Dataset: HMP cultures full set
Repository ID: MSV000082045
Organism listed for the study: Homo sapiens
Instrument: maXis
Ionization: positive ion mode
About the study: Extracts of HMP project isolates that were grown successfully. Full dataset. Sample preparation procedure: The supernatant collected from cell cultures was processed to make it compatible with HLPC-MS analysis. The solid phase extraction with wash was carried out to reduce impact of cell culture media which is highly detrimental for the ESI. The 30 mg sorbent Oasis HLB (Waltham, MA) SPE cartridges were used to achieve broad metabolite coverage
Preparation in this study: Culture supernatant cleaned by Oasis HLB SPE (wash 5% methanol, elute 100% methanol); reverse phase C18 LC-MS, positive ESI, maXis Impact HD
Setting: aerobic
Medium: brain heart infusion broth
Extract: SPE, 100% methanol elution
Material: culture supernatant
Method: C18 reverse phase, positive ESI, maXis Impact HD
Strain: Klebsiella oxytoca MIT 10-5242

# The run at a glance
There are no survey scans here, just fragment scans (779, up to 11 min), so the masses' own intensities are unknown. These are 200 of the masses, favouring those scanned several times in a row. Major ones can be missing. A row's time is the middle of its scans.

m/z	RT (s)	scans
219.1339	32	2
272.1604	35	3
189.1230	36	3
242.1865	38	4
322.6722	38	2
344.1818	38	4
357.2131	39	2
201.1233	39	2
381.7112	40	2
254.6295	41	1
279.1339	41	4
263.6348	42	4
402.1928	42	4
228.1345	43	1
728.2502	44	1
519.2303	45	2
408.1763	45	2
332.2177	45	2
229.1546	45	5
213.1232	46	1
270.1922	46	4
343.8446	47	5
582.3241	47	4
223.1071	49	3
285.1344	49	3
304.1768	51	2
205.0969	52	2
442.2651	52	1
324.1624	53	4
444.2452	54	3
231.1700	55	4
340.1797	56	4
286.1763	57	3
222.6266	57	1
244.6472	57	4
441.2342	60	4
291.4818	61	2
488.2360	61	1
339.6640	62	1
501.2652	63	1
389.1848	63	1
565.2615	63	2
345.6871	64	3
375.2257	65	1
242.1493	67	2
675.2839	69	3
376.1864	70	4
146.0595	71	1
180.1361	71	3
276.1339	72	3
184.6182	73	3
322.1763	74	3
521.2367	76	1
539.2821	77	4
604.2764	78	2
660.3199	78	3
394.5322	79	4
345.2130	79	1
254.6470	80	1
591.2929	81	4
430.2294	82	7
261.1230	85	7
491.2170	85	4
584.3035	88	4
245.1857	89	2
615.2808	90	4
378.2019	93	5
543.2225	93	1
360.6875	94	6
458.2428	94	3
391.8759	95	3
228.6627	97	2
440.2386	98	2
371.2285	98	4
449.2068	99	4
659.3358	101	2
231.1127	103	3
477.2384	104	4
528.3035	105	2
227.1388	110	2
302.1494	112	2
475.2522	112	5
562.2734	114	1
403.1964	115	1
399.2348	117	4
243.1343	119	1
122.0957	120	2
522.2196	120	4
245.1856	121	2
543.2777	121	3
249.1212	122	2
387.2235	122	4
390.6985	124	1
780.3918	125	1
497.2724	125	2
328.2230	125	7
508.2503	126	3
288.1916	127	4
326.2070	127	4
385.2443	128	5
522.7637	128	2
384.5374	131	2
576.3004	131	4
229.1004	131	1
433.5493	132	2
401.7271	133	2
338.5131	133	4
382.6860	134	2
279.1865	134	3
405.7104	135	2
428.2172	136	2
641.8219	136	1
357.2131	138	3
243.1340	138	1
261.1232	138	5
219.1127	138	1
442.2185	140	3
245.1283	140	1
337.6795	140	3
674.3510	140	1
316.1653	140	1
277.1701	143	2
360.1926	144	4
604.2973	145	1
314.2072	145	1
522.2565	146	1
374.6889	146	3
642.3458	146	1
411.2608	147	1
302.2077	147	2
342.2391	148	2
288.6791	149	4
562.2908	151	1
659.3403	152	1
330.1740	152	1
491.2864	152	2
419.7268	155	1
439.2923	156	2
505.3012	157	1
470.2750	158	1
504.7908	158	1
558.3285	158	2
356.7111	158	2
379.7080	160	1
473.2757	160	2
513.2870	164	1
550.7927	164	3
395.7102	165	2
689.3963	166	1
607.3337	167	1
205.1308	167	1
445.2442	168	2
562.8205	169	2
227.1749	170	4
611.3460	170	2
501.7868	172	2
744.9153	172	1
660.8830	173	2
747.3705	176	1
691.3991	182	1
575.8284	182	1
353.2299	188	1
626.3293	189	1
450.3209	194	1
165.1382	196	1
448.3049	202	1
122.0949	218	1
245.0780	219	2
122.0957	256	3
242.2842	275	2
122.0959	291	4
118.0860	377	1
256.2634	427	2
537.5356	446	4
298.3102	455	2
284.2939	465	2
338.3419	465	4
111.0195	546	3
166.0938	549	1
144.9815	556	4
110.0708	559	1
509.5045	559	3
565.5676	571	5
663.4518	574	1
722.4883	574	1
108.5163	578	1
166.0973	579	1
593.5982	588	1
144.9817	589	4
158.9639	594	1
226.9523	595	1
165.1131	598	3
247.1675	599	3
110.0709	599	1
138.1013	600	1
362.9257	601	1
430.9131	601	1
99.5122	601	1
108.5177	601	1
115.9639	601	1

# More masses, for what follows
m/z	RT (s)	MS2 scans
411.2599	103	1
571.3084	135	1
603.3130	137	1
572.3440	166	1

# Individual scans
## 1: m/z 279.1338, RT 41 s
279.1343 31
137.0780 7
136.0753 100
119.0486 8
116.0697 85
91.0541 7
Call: C14H18N2O4, seen as [M+H]+. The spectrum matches tyrosyl-proline, O=C(O)C1CCCN1C(=O)C(N)Cc1ccc(O)cc1 (MSI level 2). Belongs to Organic acids and derivatives / Carboxylic acids and derivatives.
Peaks:
m/z 279.1343 C14H19N2O4+ precursor
m/z 136.0753 C8H10NO+ tyrosine immonium
m/z 119.0486 C8H7O+ (loss of C6H12N2O3)
m/z 116.0697 C5H10NO2+ (loss of C9H9NO2)
m/z 91.0541 C7H7+ benzyl/tropylium

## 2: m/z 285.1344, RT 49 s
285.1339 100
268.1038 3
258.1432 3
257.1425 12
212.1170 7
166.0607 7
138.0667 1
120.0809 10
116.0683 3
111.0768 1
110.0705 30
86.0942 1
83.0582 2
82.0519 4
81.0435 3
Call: Tentatively CYCLO(-HIS-PHE), O=C1NC(Cc2cnc[nH]2)C(=O)NC1Cc1ccccc1 or a related isomer (C15H16N4O2, [M+H]+). Confidence 0.69. Likely class: Carboxylic acids and derivatives.
Peaks:
m/z 285.1339 C15H17N4O2+ precursor
m/z 212.1170 C13H14N3+ (loss of C2H3NO2)
m/z 166.0607 C7H8N3O2+ (loss of C8H9N)
m/z 138.0667 C6H8N3O+ (loss of C9H9NO)
m/z 120.0809 C8H10N+ (loss of C7H7N3O2)
m/z 110.0705 C5H8N3+ (loss of C10H9NO2)
m/z 81.0435 C4H5N2+

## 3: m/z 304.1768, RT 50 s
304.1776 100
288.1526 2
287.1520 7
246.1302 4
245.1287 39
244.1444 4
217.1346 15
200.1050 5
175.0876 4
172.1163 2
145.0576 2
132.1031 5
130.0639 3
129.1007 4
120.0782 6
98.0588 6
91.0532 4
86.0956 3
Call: Likely N=C(N)NCCCC1NC(=O)C(Cc2ccccc2)NC1=O or a close isomer (C15H21N5O2, [M+H]+). Confidence 0.73. Likely class: Carboxylic acids and derivatives.
Peaks:
m/z 304.1776 C15H22N5O2+ precursor
m/z 245.1287 C14H17N2O2+ (loss of CH5N3)
m/z 244.1444 C14H18N3O+ (loss of CH4N2O)
m/z 217.1346 C13H17N2O+ (loss of C2H5N3O)
m/z 130.0639 C9H8N+ (loss of C6H14N4O2)
m/z 98.0588 C5H8NO+
m/z 91.0532 C7H7+
m/z 86.0956 C5H12N+

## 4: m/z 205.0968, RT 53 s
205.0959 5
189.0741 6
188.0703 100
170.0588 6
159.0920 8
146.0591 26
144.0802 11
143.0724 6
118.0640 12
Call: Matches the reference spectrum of Tryptophan. Formula C11H12N2O2, ion [M+H]+, structure C(c1c[nH]c2ccccc12)C(N)C(=O)O. Ambiguous: O=C(O)CNCc1c[nH]c2ccccc12 fits too. Belongs to Indoles and derivatives.
Peaks:
m/z 205.0959 C11H13N2O2+ precursor
m/z 188.0703 C11H10NO2+ (loss of NH3)
m/z 170.0588 C11H8NO+ (loss of H2O + NH3)
m/z 159.0920 C10H11N2+ (loss of CH2O2)
m/z 146.0591 C9H8NO+ (loss of C2H5NO)
m/z 144.0802 C10H10N+ (loss of CH3NO2)
m/z 118.0640 C8H8N+ (loss of C3H5NO2)

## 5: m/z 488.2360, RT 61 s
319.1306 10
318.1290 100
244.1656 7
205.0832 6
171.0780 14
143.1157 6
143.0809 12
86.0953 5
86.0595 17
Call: Tentatively CC(C)CC(NC(=O)CN)C(=O)N1CC(O)CC1C(=O)NCC(=O)NC(CCC(=O)O)C(=O)O or a related isomer (C20H33N5O9, [M+H]+). Confidence 0.51.
Peaks:
m/z 318.1290 C12H20N3O7+ (loss of C8H14N2O2)
m/z 244.1656 C11H22N3O3+
m/z 171.0780 C10H9N3+•
m/z 143.0809 C6H11N2O2+
m/z 86.0953 C5H12N+
m/z 86.0595 C4H8NO+
Possible structures for C20H33N5O9 [M+H]+ (probability):
CC(C)CC(NC(=O)CN)C(=O)N1CC(O)CC1C(=O)NCC(=O)NC(CCC(=O)O)C(=O)O 0.41
CCC(C)C(NC(=O)CN)C(=O)N1CC(O)CC1C(=O)NCC(=O)NC(CCC(=O)O)C(=O)O (in silico) 0.04
none of these 0.55

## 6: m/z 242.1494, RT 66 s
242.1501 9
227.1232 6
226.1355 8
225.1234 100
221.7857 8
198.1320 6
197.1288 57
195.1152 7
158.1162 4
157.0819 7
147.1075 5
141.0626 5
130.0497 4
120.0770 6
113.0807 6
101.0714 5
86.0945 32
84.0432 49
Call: Tentatively CC(C)CC1NC(=O)C(CCC(N)=O)NC1=O or a related isomer (C11H19N3O3, [M+H]+). Confidence 0.65. Likely class: Carboxylic acids and derivatives.
Peaks:
m/z 242.1501 C11H20N3O3+ precursor
m/z 225.1234 C11H17N2O3+ (loss of NH3)
m/z 197.1288 C10H17N2O2+ (loss of CH3NO)
m/z 158.1162 C8H16NO2+ (loss of C3H4N2O)
m/z 130.0497 C5H8NO3+ (loss of C6H12N2)
m/z 120.0770 C3H10N3O2+ (loss of C8H10O)
m/z 101.0714 C4H9N2O+ (loss of C7H11NO2)
m/z 84.0432 C4H6NO+ (loss of C7H14N2O2)

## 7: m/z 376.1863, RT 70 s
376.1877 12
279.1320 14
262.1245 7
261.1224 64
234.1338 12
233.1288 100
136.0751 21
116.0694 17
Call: Likely Pro-Tyr-Pro, O=C(NC(Cc1ccc(O)cc1)C(=O)N1CCCC1C(=O)O)C1CCCN1 or a close isomer (C19H25N3O5, [M+H]+). Confidence 0.74.
Peaks:
m/z 376.1877 C19H26N3O5+ precursor
m/z 279.1320 C14H19N2O4+ (loss of C5H7NO)
m/z 261.1224 C14H17N2O3+ (loss of C5H9NO2)
m/z 233.1288 C13H17N2O2+ (loss of C6H9NO3)
m/z 136.0751 C8H10NO+
m/z 116.0694 C5H10NO2+

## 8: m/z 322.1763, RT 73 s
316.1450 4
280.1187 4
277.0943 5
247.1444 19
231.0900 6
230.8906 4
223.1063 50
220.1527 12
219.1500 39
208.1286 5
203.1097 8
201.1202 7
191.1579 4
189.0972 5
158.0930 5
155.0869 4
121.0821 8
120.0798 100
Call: Likely Val-Phe-Gly, CC(C)C(N)C(=O)NC(Cc1ccccc1)C(=O)NCC(=O)O or a close isomer (C16H23N3O4, [M+H]+). Confidence 0.75. Likely class: Polypeptides.
Peaks:
m/z 247.1444 C14H19N2O2+ (loss of C2H5NO2)
m/z 223.1063 C11H15N2O3+ (loss of C5H9NO)
m/z 219.1500 C13H19N2O+ (loss of C3H5NO3)
m/z 208.1286 C7H18N3O4+ (loss of C9H6)
m/z 120.0798 C8H10N+

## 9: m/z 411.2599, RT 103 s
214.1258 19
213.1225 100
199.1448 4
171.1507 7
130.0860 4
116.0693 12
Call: Tentatively CC(C)C(N)C(=O)NC(C(=O)N1CCCC1C(=O)N1CCCC1C(=O)O)C(C)C or a related isomer (C20H34N4O5, [M+H]+). Confidence 0.58. Likely class: Polypeptides. A better scan would help confirm this.
Peaks:
m/z 213.1225 C10H17N2O3+ (loss of C10H18N2O2)
m/z 199.1448 C10H19N2O2+
m/z 130.0860 C6H12NO2+
m/z 116.0693 C5H10NO2+

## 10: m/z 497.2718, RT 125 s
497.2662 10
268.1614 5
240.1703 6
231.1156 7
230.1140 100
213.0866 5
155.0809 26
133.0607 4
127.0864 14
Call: Tentatively CCC(C)C(NC(=O)C1CCCN1C(=O)CN)C(=O)N1CCCC1C(=O)NC(CC(N)=O)C(=O)O or a related isomer (C22H36N6O7, [M+H]+). Confidence 0.52. Likely class: Polypeptides.
Peaks:
m/z 497.2662 C22H37N6O7+ precursor
m/z 268.1614 C8H22N5O5+
m/z 240.1703 C12H22N3O2+
m/z 155.0809 C7H11N2O2+
m/z 133.0607 C4H9N2O3+
m/z 127.0864 C6H11N2O+

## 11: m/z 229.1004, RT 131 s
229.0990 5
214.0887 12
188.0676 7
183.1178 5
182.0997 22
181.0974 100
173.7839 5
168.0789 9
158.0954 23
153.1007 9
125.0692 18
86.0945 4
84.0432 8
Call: Tentatively cyclo(methionylpropyl), CSCCC1NC(=O)C2CCCN2C1=O or a related isomer (C10H16N2O2S, [M+H]+). Confidence 0.61. Likely class: Carboxylic acids and derivatives.
Peaks:
m/z 229.0990 C10H17N2O2S+ precursor
m/z 181.0974 C9H13N2O2+ (loss of CH4S)
m/z 153.1007 C8H13N2O+ (loss of C2H4OS)
m/z 84.0432 C4H6NO+ (loss of C6H11NOS)

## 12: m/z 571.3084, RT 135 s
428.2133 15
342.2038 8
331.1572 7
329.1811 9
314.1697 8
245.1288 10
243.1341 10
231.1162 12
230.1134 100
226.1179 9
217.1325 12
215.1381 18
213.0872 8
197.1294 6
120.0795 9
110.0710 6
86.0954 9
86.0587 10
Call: Tentatively CCC(C)C(NC(=O)C(N)CCC(=O)O)C(=O)NC(C(=O)N1CCCC1C(=O)NC(CC(N)=O)C(=O)O)C(C)C or a related isomer (C25H42N6O9, [M+H]+). Confidence 0.51.
Peaks:
m/z 428.2133 C18H30N5O7+ (loss of C7H13NO2)
m/z 331.1572 C8H23N6O8+
m/z 314.1697 C14H24N3O5+
m/z 245.1288 C14H17N2O2+
m/z 230.1134 C9H16N3O4+
m/z 226.1179 C10H16N3O3+
m/z 217.1325 C13H17N2O+
m/z 215.1381 C10H19N2O3+
m/z 197.1294 C10H17N2O2+
m/z 120.0795 C8H10N+
m/z 110.0710 C5H8N3+
m/z 86.0954 C5H12N+
Possible structures for C25H42N6O9 [M+H]+ (probability):
CCC(C)C(NC(=O)C(N)CCC(=O)O)C(=O)NC(C(=O)N1CCCC1C(=O)NC(CC(N)=O)C(=O)O)C(C)C 0.13
none of these 0.87

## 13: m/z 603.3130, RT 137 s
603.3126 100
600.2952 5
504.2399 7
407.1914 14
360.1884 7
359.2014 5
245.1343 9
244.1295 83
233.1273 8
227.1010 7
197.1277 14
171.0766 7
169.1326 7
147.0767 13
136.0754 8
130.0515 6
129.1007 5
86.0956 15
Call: Likely CC(C)C(N)C(=O)N1CCCC1C(=O)NC(Cc1ccc(O)cc1)C(=O)N1CCCC1C(=O)NC(CCC(N)=O)C(=O)O or a close isomer (C29H42N6O8, [M+H]+). Confidence 0.74.
Peaks:
m/z 603.3126 C29H43N6O8+ precursor
m/z 504.2399 C24H34N5O7+ (loss of C5H9NO)
m/z 407.1914 C19H27N4O6+ (loss of C10H16N2O2)
m/z 244.1295 C10H18N3O4+
m/z 233.1273 C13H17N2O2+
m/z 227.1010 C10H15N2O4+
m/z 197.1277 C10H17N2O2+
m/z 171.0766 C7H11N2O3+
m/z 169.1326 C9H17N2O+
m/z 147.0767 C5H11N2O3+
m/z 136.0754 C8H10NO+
m/z 86.0956 C5H12N+

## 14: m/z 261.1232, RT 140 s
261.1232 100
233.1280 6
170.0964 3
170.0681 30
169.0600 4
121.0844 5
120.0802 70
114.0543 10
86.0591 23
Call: [M+H]+ of C14H16N2O3. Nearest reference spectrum cyclo(Phe-4-Hyp), O=C1NC(Cc2ccccc2)C(=O)N2CC(O)CC12; the fit is partial, so an isomer is as likely.
Peaks:
m/z 261.1232 C14H17N2O3+ precursor
m/z 233.1280 C13H17N2O2+ (loss of CO)
m/z 170.0681 C7H10N2O3+•
m/z 120.0802 C8H10N+ (loss of C6H7NO3)
m/z 114.0543 C5H8NO2+ (loss of C9H9NO)

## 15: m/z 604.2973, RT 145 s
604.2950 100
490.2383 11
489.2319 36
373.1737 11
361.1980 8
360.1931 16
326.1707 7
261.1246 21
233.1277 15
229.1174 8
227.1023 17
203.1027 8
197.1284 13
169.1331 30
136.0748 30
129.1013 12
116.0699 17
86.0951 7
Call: Tentatively beta-casochemotide-1, CC(C)C(NC(=O)C1CCCN1C(=O)C(N)Cc1ccc(O)cc1)C(=O)NC(CCC(=O)O)C(=O)N1CCCC1C(=O)O or a related isomer (C29H41N5O9, [M+H]+). Confidence 0.69. Likely class: Polypeptides.
Peaks:
m/z 604.2950 C29H42N5O9+ precursor
m/z 490.2383 C26H36NO8+ (loss of C3H6N4O)
m/z 489.2319 C24H33N4O7+ (loss of C5H9NO2)
m/z 373.1737 C20H25N2O5+
m/z 326.1707 C15H24N3O5+
m/z 233.1277 C13H17N2O2+
m/z 229.1174 C10H17N2O4+
m/z 227.1023 C10H15N2O4+
m/z 203.1027 C8H15N2O4+
m/z 197.1284 C10H17N2O2+
m/z 169.1331 C9H17N2O+
m/z 136.0748 C8H10NO+
m/z 129.1013 C6H13N2O+
m/z 116.0699 C5H10NO2+
m/z 86.0951 C5H12N+

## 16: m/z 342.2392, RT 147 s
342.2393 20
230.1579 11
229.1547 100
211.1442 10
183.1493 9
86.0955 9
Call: C17H31N3O4, seen as [M+H]+. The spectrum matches diprotin A, CCC(C)C(N)C(=O)N1CCCC1C(=O)NC(C(=O)O)C(C)CC (MSI level 2). No standard was run, so an isomer is possible.
Peaks:
m/z 342.2393 C17H32N3O4+ precursor
m/z 229.1547 C11H21N2O3+ (loss of C6H11NO)
m/z 211.1442 C11H19N2O2+ (loss of C6H13NO2)
m/z 183.1493 C10H19N2O+ (loss of C7H13NO3)
m/z 86.0955 C5H12N+

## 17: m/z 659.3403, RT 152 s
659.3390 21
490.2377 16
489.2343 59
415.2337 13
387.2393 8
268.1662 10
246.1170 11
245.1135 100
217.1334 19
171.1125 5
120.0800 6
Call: Likely CC(NC(=O)C(N)C(C)C)C(=O)N1CCCC1C(=O)NC(Cc1ccccc1)C(=O)N1CCCC1C(=O)NC(CCC(=O)O)C(=O)O or a close isomer (C32H46N6O9, [M+H]+). Confidence 0.79.
Peaks:
m/z 659.3390 C32H47N6O9+ precursor
m/z 217.1334 C13H17N2O+
m/z 171.1125 C8H15N2O2+
m/z 120.0800 C8H10N+

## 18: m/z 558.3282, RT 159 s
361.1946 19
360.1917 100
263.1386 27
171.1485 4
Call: Likely CC(C)C(N)C(=O)NC(C(=O)N1CCCC1C(=O)N1CCCC1C(=O)NC(Cc1ccccc1)C(=O)O)C(C)C or a close isomer (C29H43N5O6, [M+H]+). Confidence 0.78. Likely class: Polypeptides.
Peaks:
m/z 360.1917 C19H26N3O4+ (loss of C10H18N2O2)
m/z 263.1386 C14H19N2O3+
m/z 171.1485 C9H19N2O+

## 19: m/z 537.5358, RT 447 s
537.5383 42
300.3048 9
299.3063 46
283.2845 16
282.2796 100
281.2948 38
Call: Tentatively N-[2-(hexadecanoylamino)ethyl]hexadecanamide, CCCCCCCCCCCCCCCC(=O)NCCNC(=O)CCCCCCCCCCCCCCC or a related isomer (C34H68N2O2, [M+H]+). Confidence 0.68. Likely class: Fatty Acyls.
Peaks:
m/z 537.5383 C34H69N2O2+ precursor
m/z 299.3063 C18H39N2O+
m/z 282.2796 C18H36NO+
m/z 281.2948 C18H37N2+

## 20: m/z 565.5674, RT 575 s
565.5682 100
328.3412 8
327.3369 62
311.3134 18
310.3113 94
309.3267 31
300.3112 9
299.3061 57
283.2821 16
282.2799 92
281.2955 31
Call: Likely N-[2-(hexadecanoylamino)ethyl]octadecanamide, CCCCCCCCCCCCCCCCCC(=O)NCCNC(=O)CCCCCCCCCCCCCCC or a close isomer (C36H72N2O2, [M+H]+). Confidence 0.73. Likely class: Fatty Acyls.
Peaks:
m/z 565.5682 C36H73N2O2+ precursor
m/z 327.3369 C20H43N2O+
m/z 310.3113 C20H40NO+
m/z 309.3267 C20H41N2+
m/z 299.3061 C18H39N2O+
m/z 282.2799 C18H36NO+
m/z 281.2955 C18H37N2+

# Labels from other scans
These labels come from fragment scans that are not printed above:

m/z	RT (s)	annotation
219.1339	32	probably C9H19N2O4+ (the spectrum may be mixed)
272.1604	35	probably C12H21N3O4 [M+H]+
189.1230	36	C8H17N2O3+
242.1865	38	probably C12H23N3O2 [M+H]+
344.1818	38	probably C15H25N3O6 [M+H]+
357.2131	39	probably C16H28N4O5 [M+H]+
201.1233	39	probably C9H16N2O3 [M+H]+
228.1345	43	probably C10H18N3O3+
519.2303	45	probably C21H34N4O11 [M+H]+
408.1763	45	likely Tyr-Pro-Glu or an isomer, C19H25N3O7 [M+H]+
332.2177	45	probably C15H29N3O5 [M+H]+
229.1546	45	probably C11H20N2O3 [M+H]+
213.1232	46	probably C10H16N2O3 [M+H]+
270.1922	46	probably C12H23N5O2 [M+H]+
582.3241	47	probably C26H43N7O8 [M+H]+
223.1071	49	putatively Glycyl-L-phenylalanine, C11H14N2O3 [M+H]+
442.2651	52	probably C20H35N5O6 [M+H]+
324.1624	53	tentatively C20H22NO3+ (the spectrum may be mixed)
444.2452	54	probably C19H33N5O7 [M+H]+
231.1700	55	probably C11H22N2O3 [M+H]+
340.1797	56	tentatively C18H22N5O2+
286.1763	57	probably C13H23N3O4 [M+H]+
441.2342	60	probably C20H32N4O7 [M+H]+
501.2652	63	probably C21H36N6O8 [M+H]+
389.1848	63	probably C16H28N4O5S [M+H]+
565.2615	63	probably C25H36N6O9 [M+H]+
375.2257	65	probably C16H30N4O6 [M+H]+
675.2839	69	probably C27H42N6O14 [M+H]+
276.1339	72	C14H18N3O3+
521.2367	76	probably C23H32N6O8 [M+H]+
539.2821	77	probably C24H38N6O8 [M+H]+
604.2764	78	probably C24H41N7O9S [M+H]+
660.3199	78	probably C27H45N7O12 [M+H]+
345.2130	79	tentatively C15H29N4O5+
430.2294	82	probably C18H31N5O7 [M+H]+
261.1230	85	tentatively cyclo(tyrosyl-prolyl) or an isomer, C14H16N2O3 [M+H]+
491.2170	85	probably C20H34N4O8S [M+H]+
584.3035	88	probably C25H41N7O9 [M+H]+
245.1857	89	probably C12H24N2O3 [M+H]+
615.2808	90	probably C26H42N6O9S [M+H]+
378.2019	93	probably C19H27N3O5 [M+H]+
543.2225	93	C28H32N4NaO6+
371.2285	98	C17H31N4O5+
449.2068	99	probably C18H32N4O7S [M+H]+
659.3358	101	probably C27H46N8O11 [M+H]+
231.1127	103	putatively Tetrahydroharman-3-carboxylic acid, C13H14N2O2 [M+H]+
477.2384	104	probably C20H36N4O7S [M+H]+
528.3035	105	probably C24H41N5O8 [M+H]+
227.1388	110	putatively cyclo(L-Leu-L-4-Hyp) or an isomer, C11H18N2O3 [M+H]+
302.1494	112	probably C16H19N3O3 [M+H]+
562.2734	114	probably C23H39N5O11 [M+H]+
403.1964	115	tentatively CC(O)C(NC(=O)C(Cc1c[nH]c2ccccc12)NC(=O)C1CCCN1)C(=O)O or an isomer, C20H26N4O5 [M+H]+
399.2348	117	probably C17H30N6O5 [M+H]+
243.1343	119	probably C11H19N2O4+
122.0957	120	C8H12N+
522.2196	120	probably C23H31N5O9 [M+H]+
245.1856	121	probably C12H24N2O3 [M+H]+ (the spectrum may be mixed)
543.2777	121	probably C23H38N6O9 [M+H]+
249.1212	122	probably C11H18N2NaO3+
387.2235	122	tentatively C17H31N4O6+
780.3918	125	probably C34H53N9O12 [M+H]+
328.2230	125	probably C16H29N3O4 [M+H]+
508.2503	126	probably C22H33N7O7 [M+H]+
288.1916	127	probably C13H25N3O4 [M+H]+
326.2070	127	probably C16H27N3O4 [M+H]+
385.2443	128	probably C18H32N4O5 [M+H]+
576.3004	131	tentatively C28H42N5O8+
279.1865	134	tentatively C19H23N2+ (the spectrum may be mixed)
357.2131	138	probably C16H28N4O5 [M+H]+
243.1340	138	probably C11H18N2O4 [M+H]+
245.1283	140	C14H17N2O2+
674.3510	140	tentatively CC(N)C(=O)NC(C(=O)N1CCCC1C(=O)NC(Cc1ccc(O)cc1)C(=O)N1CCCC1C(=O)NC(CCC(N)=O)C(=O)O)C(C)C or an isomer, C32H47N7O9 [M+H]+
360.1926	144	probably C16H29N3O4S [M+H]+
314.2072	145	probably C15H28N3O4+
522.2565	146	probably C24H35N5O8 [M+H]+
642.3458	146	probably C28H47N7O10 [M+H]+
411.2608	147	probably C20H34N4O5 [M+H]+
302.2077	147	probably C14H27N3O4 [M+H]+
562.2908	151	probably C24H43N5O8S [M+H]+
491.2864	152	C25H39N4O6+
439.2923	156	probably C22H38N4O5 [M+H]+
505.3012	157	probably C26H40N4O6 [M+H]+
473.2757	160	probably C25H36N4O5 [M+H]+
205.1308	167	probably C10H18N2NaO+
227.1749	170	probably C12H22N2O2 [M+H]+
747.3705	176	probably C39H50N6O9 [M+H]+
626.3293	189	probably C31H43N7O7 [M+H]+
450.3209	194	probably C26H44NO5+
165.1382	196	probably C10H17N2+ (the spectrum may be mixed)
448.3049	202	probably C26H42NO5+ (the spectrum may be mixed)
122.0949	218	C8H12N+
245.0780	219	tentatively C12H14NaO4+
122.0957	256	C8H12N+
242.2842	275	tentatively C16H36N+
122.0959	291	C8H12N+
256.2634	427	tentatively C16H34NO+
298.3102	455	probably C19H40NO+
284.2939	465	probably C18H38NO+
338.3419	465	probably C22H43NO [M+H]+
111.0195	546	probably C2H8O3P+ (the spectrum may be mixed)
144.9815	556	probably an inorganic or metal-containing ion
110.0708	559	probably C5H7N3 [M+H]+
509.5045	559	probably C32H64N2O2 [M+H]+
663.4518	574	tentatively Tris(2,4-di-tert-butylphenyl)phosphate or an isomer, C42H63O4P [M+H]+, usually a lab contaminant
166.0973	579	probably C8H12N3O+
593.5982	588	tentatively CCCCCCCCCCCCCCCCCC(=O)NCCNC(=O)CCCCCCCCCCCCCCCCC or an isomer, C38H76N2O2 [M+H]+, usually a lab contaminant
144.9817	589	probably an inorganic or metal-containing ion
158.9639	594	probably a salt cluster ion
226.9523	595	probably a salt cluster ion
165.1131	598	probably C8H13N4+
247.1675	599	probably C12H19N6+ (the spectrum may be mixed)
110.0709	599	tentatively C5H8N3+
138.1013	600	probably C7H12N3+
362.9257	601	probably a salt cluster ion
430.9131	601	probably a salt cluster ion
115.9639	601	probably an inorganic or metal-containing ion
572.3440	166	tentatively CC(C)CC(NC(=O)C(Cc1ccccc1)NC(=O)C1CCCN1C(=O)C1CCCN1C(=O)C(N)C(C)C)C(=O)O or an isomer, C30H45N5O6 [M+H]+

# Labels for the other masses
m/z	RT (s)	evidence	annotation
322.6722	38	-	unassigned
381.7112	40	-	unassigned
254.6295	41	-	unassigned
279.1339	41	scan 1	putatively tyrosyl-proline, C14H18N2O4 [M+H]+
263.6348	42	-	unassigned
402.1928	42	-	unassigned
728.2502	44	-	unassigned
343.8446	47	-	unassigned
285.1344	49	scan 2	tentatively CYCLO(-HIS-PHE) or an isomer, C15H16N4O2 [M+H]+
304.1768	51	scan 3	likely N=C(N)NCCCC1NC(=O)C(Cc2ccccc2)NC1=O or an isomer, C15H21N5O2 [M+H]+
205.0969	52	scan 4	putatively Tryptophan or an isomer, C11H12N2O2 [M+H]+
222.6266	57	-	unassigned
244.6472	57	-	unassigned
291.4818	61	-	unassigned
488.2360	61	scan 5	tentatively CC(C)CC(NC(=O)CN)C(=O)N1CC(O)CC1C(=O)NCC(=O)NC(CCC(=O)O)C(=O)O or an isomer, C20H33N5O9 [M+H]+
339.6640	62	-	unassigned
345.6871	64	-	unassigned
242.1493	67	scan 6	tentatively CC(C)CC1NC(=O)C(CCC(N)=O)NC1=O or an isomer, C11H19N3O3 [M+H]+
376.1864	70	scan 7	likely Pro-Tyr-Pro or an isomer, C19H25N3O5 [M+H]+
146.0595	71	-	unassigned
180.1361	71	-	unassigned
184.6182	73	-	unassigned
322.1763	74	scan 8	likely Val-Phe-Gly or an isomer, C16H23N3O4 [M+H]+
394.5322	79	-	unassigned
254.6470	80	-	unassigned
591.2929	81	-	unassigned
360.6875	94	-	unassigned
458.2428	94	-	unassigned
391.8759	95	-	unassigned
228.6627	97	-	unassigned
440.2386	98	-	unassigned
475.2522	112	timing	probably [2M+Na]+ of the molecule that gives 227.1388 (putatively cyclo(L-Leu-L-4-Hyp) or an isomer)
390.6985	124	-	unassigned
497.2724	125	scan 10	tentatively CCC(C)C(NC(=O)C1CCCN1C(=O)CN)C(=O)N1CCCC1C(=O)NC(CC(N)=O)C(=O)O or an isomer, C22H36N6O7 [M+H]+
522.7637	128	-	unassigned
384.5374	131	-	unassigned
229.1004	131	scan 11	tentatively cyclo(methionylpropyl) or an isomer, C10H16N2O2S [M+H]+
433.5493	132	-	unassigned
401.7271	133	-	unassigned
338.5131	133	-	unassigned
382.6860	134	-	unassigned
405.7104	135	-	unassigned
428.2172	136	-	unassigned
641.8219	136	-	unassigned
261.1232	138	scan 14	tentatively cyclo(Phe-4-Hyp) or an isomer, C14H16N2O3 [M+H]+
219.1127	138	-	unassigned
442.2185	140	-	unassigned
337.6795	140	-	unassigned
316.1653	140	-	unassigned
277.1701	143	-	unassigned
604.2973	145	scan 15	tentatively beta-casochemotide-1 or an isomer, C29H41N5O9 [M+H]+
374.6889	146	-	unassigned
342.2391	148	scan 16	putatively diprotin A or an isomer, C17H31N3O4 [M+H]+
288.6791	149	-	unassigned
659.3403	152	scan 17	likely CC(NC(=O)C(N)C(C)C)C(=O)N1CCCC1C(=O)NC(Cc1ccccc1)C(=O)N1CCCC1C(=O)NC(CCC(=O)O)C(=O)O or an isomer, C32H46N6O9 [M+H]+
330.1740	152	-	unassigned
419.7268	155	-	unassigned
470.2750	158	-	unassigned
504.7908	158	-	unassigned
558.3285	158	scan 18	likely CC(C)C(N)C(=O)NC(C(=O)N1CCCC1C(=O)N1CCCC1C(=O)NC(Cc1ccccc1)C(=O)O)C(C)C or an isomer, C29H43N5O6 [M+H]+
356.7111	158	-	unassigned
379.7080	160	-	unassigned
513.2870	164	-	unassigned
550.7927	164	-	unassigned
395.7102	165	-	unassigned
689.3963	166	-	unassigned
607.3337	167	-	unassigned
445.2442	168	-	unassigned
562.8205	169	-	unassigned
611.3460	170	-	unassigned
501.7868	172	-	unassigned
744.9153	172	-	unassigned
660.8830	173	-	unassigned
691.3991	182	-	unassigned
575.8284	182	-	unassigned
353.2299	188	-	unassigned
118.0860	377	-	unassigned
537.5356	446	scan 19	tentatively N-[2-(hexadecanoylamino)ethyl]hexadecanamide or an isomer, C34H68N2O2 [M+H]+, usually a lab contaminant
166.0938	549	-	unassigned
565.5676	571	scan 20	likely N-[2-(hexadecanoylamino)ethyl]octadecanamide or an isomer, C36H72N2O2 [M+H]+, usually a lab contaminant
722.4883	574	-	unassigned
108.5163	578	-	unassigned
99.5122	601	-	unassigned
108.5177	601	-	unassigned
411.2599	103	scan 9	tentatively CC(C)C(N)C(=O)NC(C(=O)N1CCCC1C(=O)N1CCCC1C(=O)O)C(C)C or an isomer, C20H34N4O5 [M+H]+
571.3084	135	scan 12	tentatively CCC(C)C(NC(=O)C(N)CCC(=O)O)C(=O)NC(C(=O)N1CCCC1C(=O)NC(CC(N)=O)C(=O)O)C(C)C or an isomer, C25H42N6O9 [M+H]+
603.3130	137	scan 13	likely CC(C)C(N)C(=O)N1CCCC1C(=O)NC(Cc1ccc(O)cc1)C(=O)N1CCCC1C(=O)NC(CCC(N)=O)C(=O)O or an isomer, C29H42N6O8 [M+H]+

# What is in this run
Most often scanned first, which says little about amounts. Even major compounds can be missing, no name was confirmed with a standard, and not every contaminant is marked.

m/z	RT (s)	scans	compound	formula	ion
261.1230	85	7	tentatively cyclo(tyrosyl-prolyl) or an isomer	C14H16N2O3	[M+H]+
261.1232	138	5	tentatively cyclo(Phe-4-Hyp) or an isomer	C14H16N2O3	[M+H]+
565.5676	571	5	likely N-[2-(hexadecanoylamino)ethyl]octadecanamide or an isomer, usually a lab contaminant	C36H72N2O2	[M+H]+
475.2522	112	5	putatively cyclo(L-Leu-L-4-Hyp) or an isomer	C11H18N2O3	probably [2M+Na]+
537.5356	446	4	tentatively N-[2-(hexadecanoylamino)ethyl]hexadecanamide or an isomer, usually a lab contaminant	C34H68N2O2	[M+H]+
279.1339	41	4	putatively tyrosyl-proline	C14H18N2O4	[M+H]+
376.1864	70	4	likely Pro-Tyr-Pro or an isomer	C19H25N3O5	[M+H]+
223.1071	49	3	putatively Glycyl-L-phenylalanine	C11H14N2O3	[M+H]+
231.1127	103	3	putatively Tetrahydroharman-3-carboxylic acid	C13H14N2O2	[M+H]+
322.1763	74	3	likely Val-Phe-Gly or an isomer	C16H23N3O4	[M+H]+
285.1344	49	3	tentatively CYCLO(-HIS-PHE) or an isomer	C15H16N4O2	[M+H]+
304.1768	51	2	likely N=C(N)NCCCC1NC(=O)C(Cc2ccccc2)NC1=O or an isomer	C15H21N5O2	[M+H]+
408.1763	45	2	likely Tyr-Pro-Glu or an isomer	C19H25N3O7	[M+H]+
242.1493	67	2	tentatively CC(C)CC1NC(=O)C(CCC(N)=O)NC1=O or an isomer	C11H19N3O3	[M+H]+
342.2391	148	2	putatively diprotin A or an isomer	C17H31N3O4	[M+H]+
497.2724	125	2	tentatively CCC(C)C(NC(=O)C1CCCN1C(=O)CN)C(=O)N1CCCC1C(=O)NC(CC(N)=O)C(=O)O or an isomer	C22H36N6O7	[M+H]+
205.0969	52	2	putatively Tryptophan or an isomer	C11H12N2O2	[M+H]+
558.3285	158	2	likely CC(C)C(N)C(=O)NC(C(=O)N1CCCC1C(=O)N1CCCC1C(=O)NC(Cc1ccccc1)C(=O)O)C(C)C or an isomer	C29H43N5O6	[M+H]+
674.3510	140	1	tentatively CC(N)C(=O)NC(C(=O)N1CCCC1C(=O)NC(Cc1ccc(O)cc1)C(=O)N1CCCC1C(=O)NC(CCC(N)=O)C(=O)O)C(C)C or an isomer	C32H47N7O9	[M+H]+
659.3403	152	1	likely CC(NC(=O)C(N)C(C)C)C(=O)N1CCCC1C(=O)NC(Cc1ccccc1)C(=O)N1CCCC1C(=O)NC(CCC(=O)O)C(=O)O or an isomer	C32H46N6O9	[M+H]+
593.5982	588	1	tentatively CCCCCCCCCCCCCCCCCC(=O)NCCNC(=O)CCCCCCCCCCCCCCCCC or an isomer, usually a lab contaminant	C38H76N2O2	[M+H]+
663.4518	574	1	tentatively Tris(2,4-di-tert-butylphenyl)phosphate or an isomer, usually a lab contaminant	C42H63O4P	[M+H]+
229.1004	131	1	tentatively cyclo(methionylpropyl) or an isomer	C10H16N2O2S	[M+H]+
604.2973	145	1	tentatively beta-casochemotide-1 or an isomer	C29H41N5O9	[M+H]+
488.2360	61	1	tentatively CC(C)CC(NC(=O)CN)C(=O)N1CC(O)CC1C(=O)NCC(=O)NC(CCC(=O)O)C(=O)O or an isomer	C20H33N5O9	[M+H]+
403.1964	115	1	tentatively CC(O)C(NC(=O)C(Cc1c[nH]c2ccccc12)NC(=O)C1CCCN1)C(=O)O or an isomer	C20H26N4O5	[M+H]+
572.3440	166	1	tentatively CC(C)CC(NC(=O)C(Cc1ccccc1)NC(=O)C1CCCN1C(=O)C1CCCN1C(=O)C(N)C(C)C)C(=O)O or an isomer	C30H45N5O6	[M+H]+
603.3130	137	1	likely CC(C)C(N)C(=O)N1CCCC1C(=O)NC(Cc1ccc(O)cc1)C(=O)N1CCCC1C(=O)NC(CCC(N)=O)C(=O)O or an isomer	C29H42N6O8	[M+H]+
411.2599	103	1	tentatively CC(C)C(N)C(=O)NC(C(=O)N1CCCC1C(=O)N1CCCC1C(=O)O)C(C)C or an isomer	C20H34N4O5	[M+H]+
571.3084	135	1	tentatively CCC(C)C(NC(=O)C(N)CCC(=O)O)C(=O)NC(C(=O)N1CCCC1C(=O)NC(CC(N)=O)C(=O)O)C(C)C or an isomer	C25H42N6O9	[M+H]+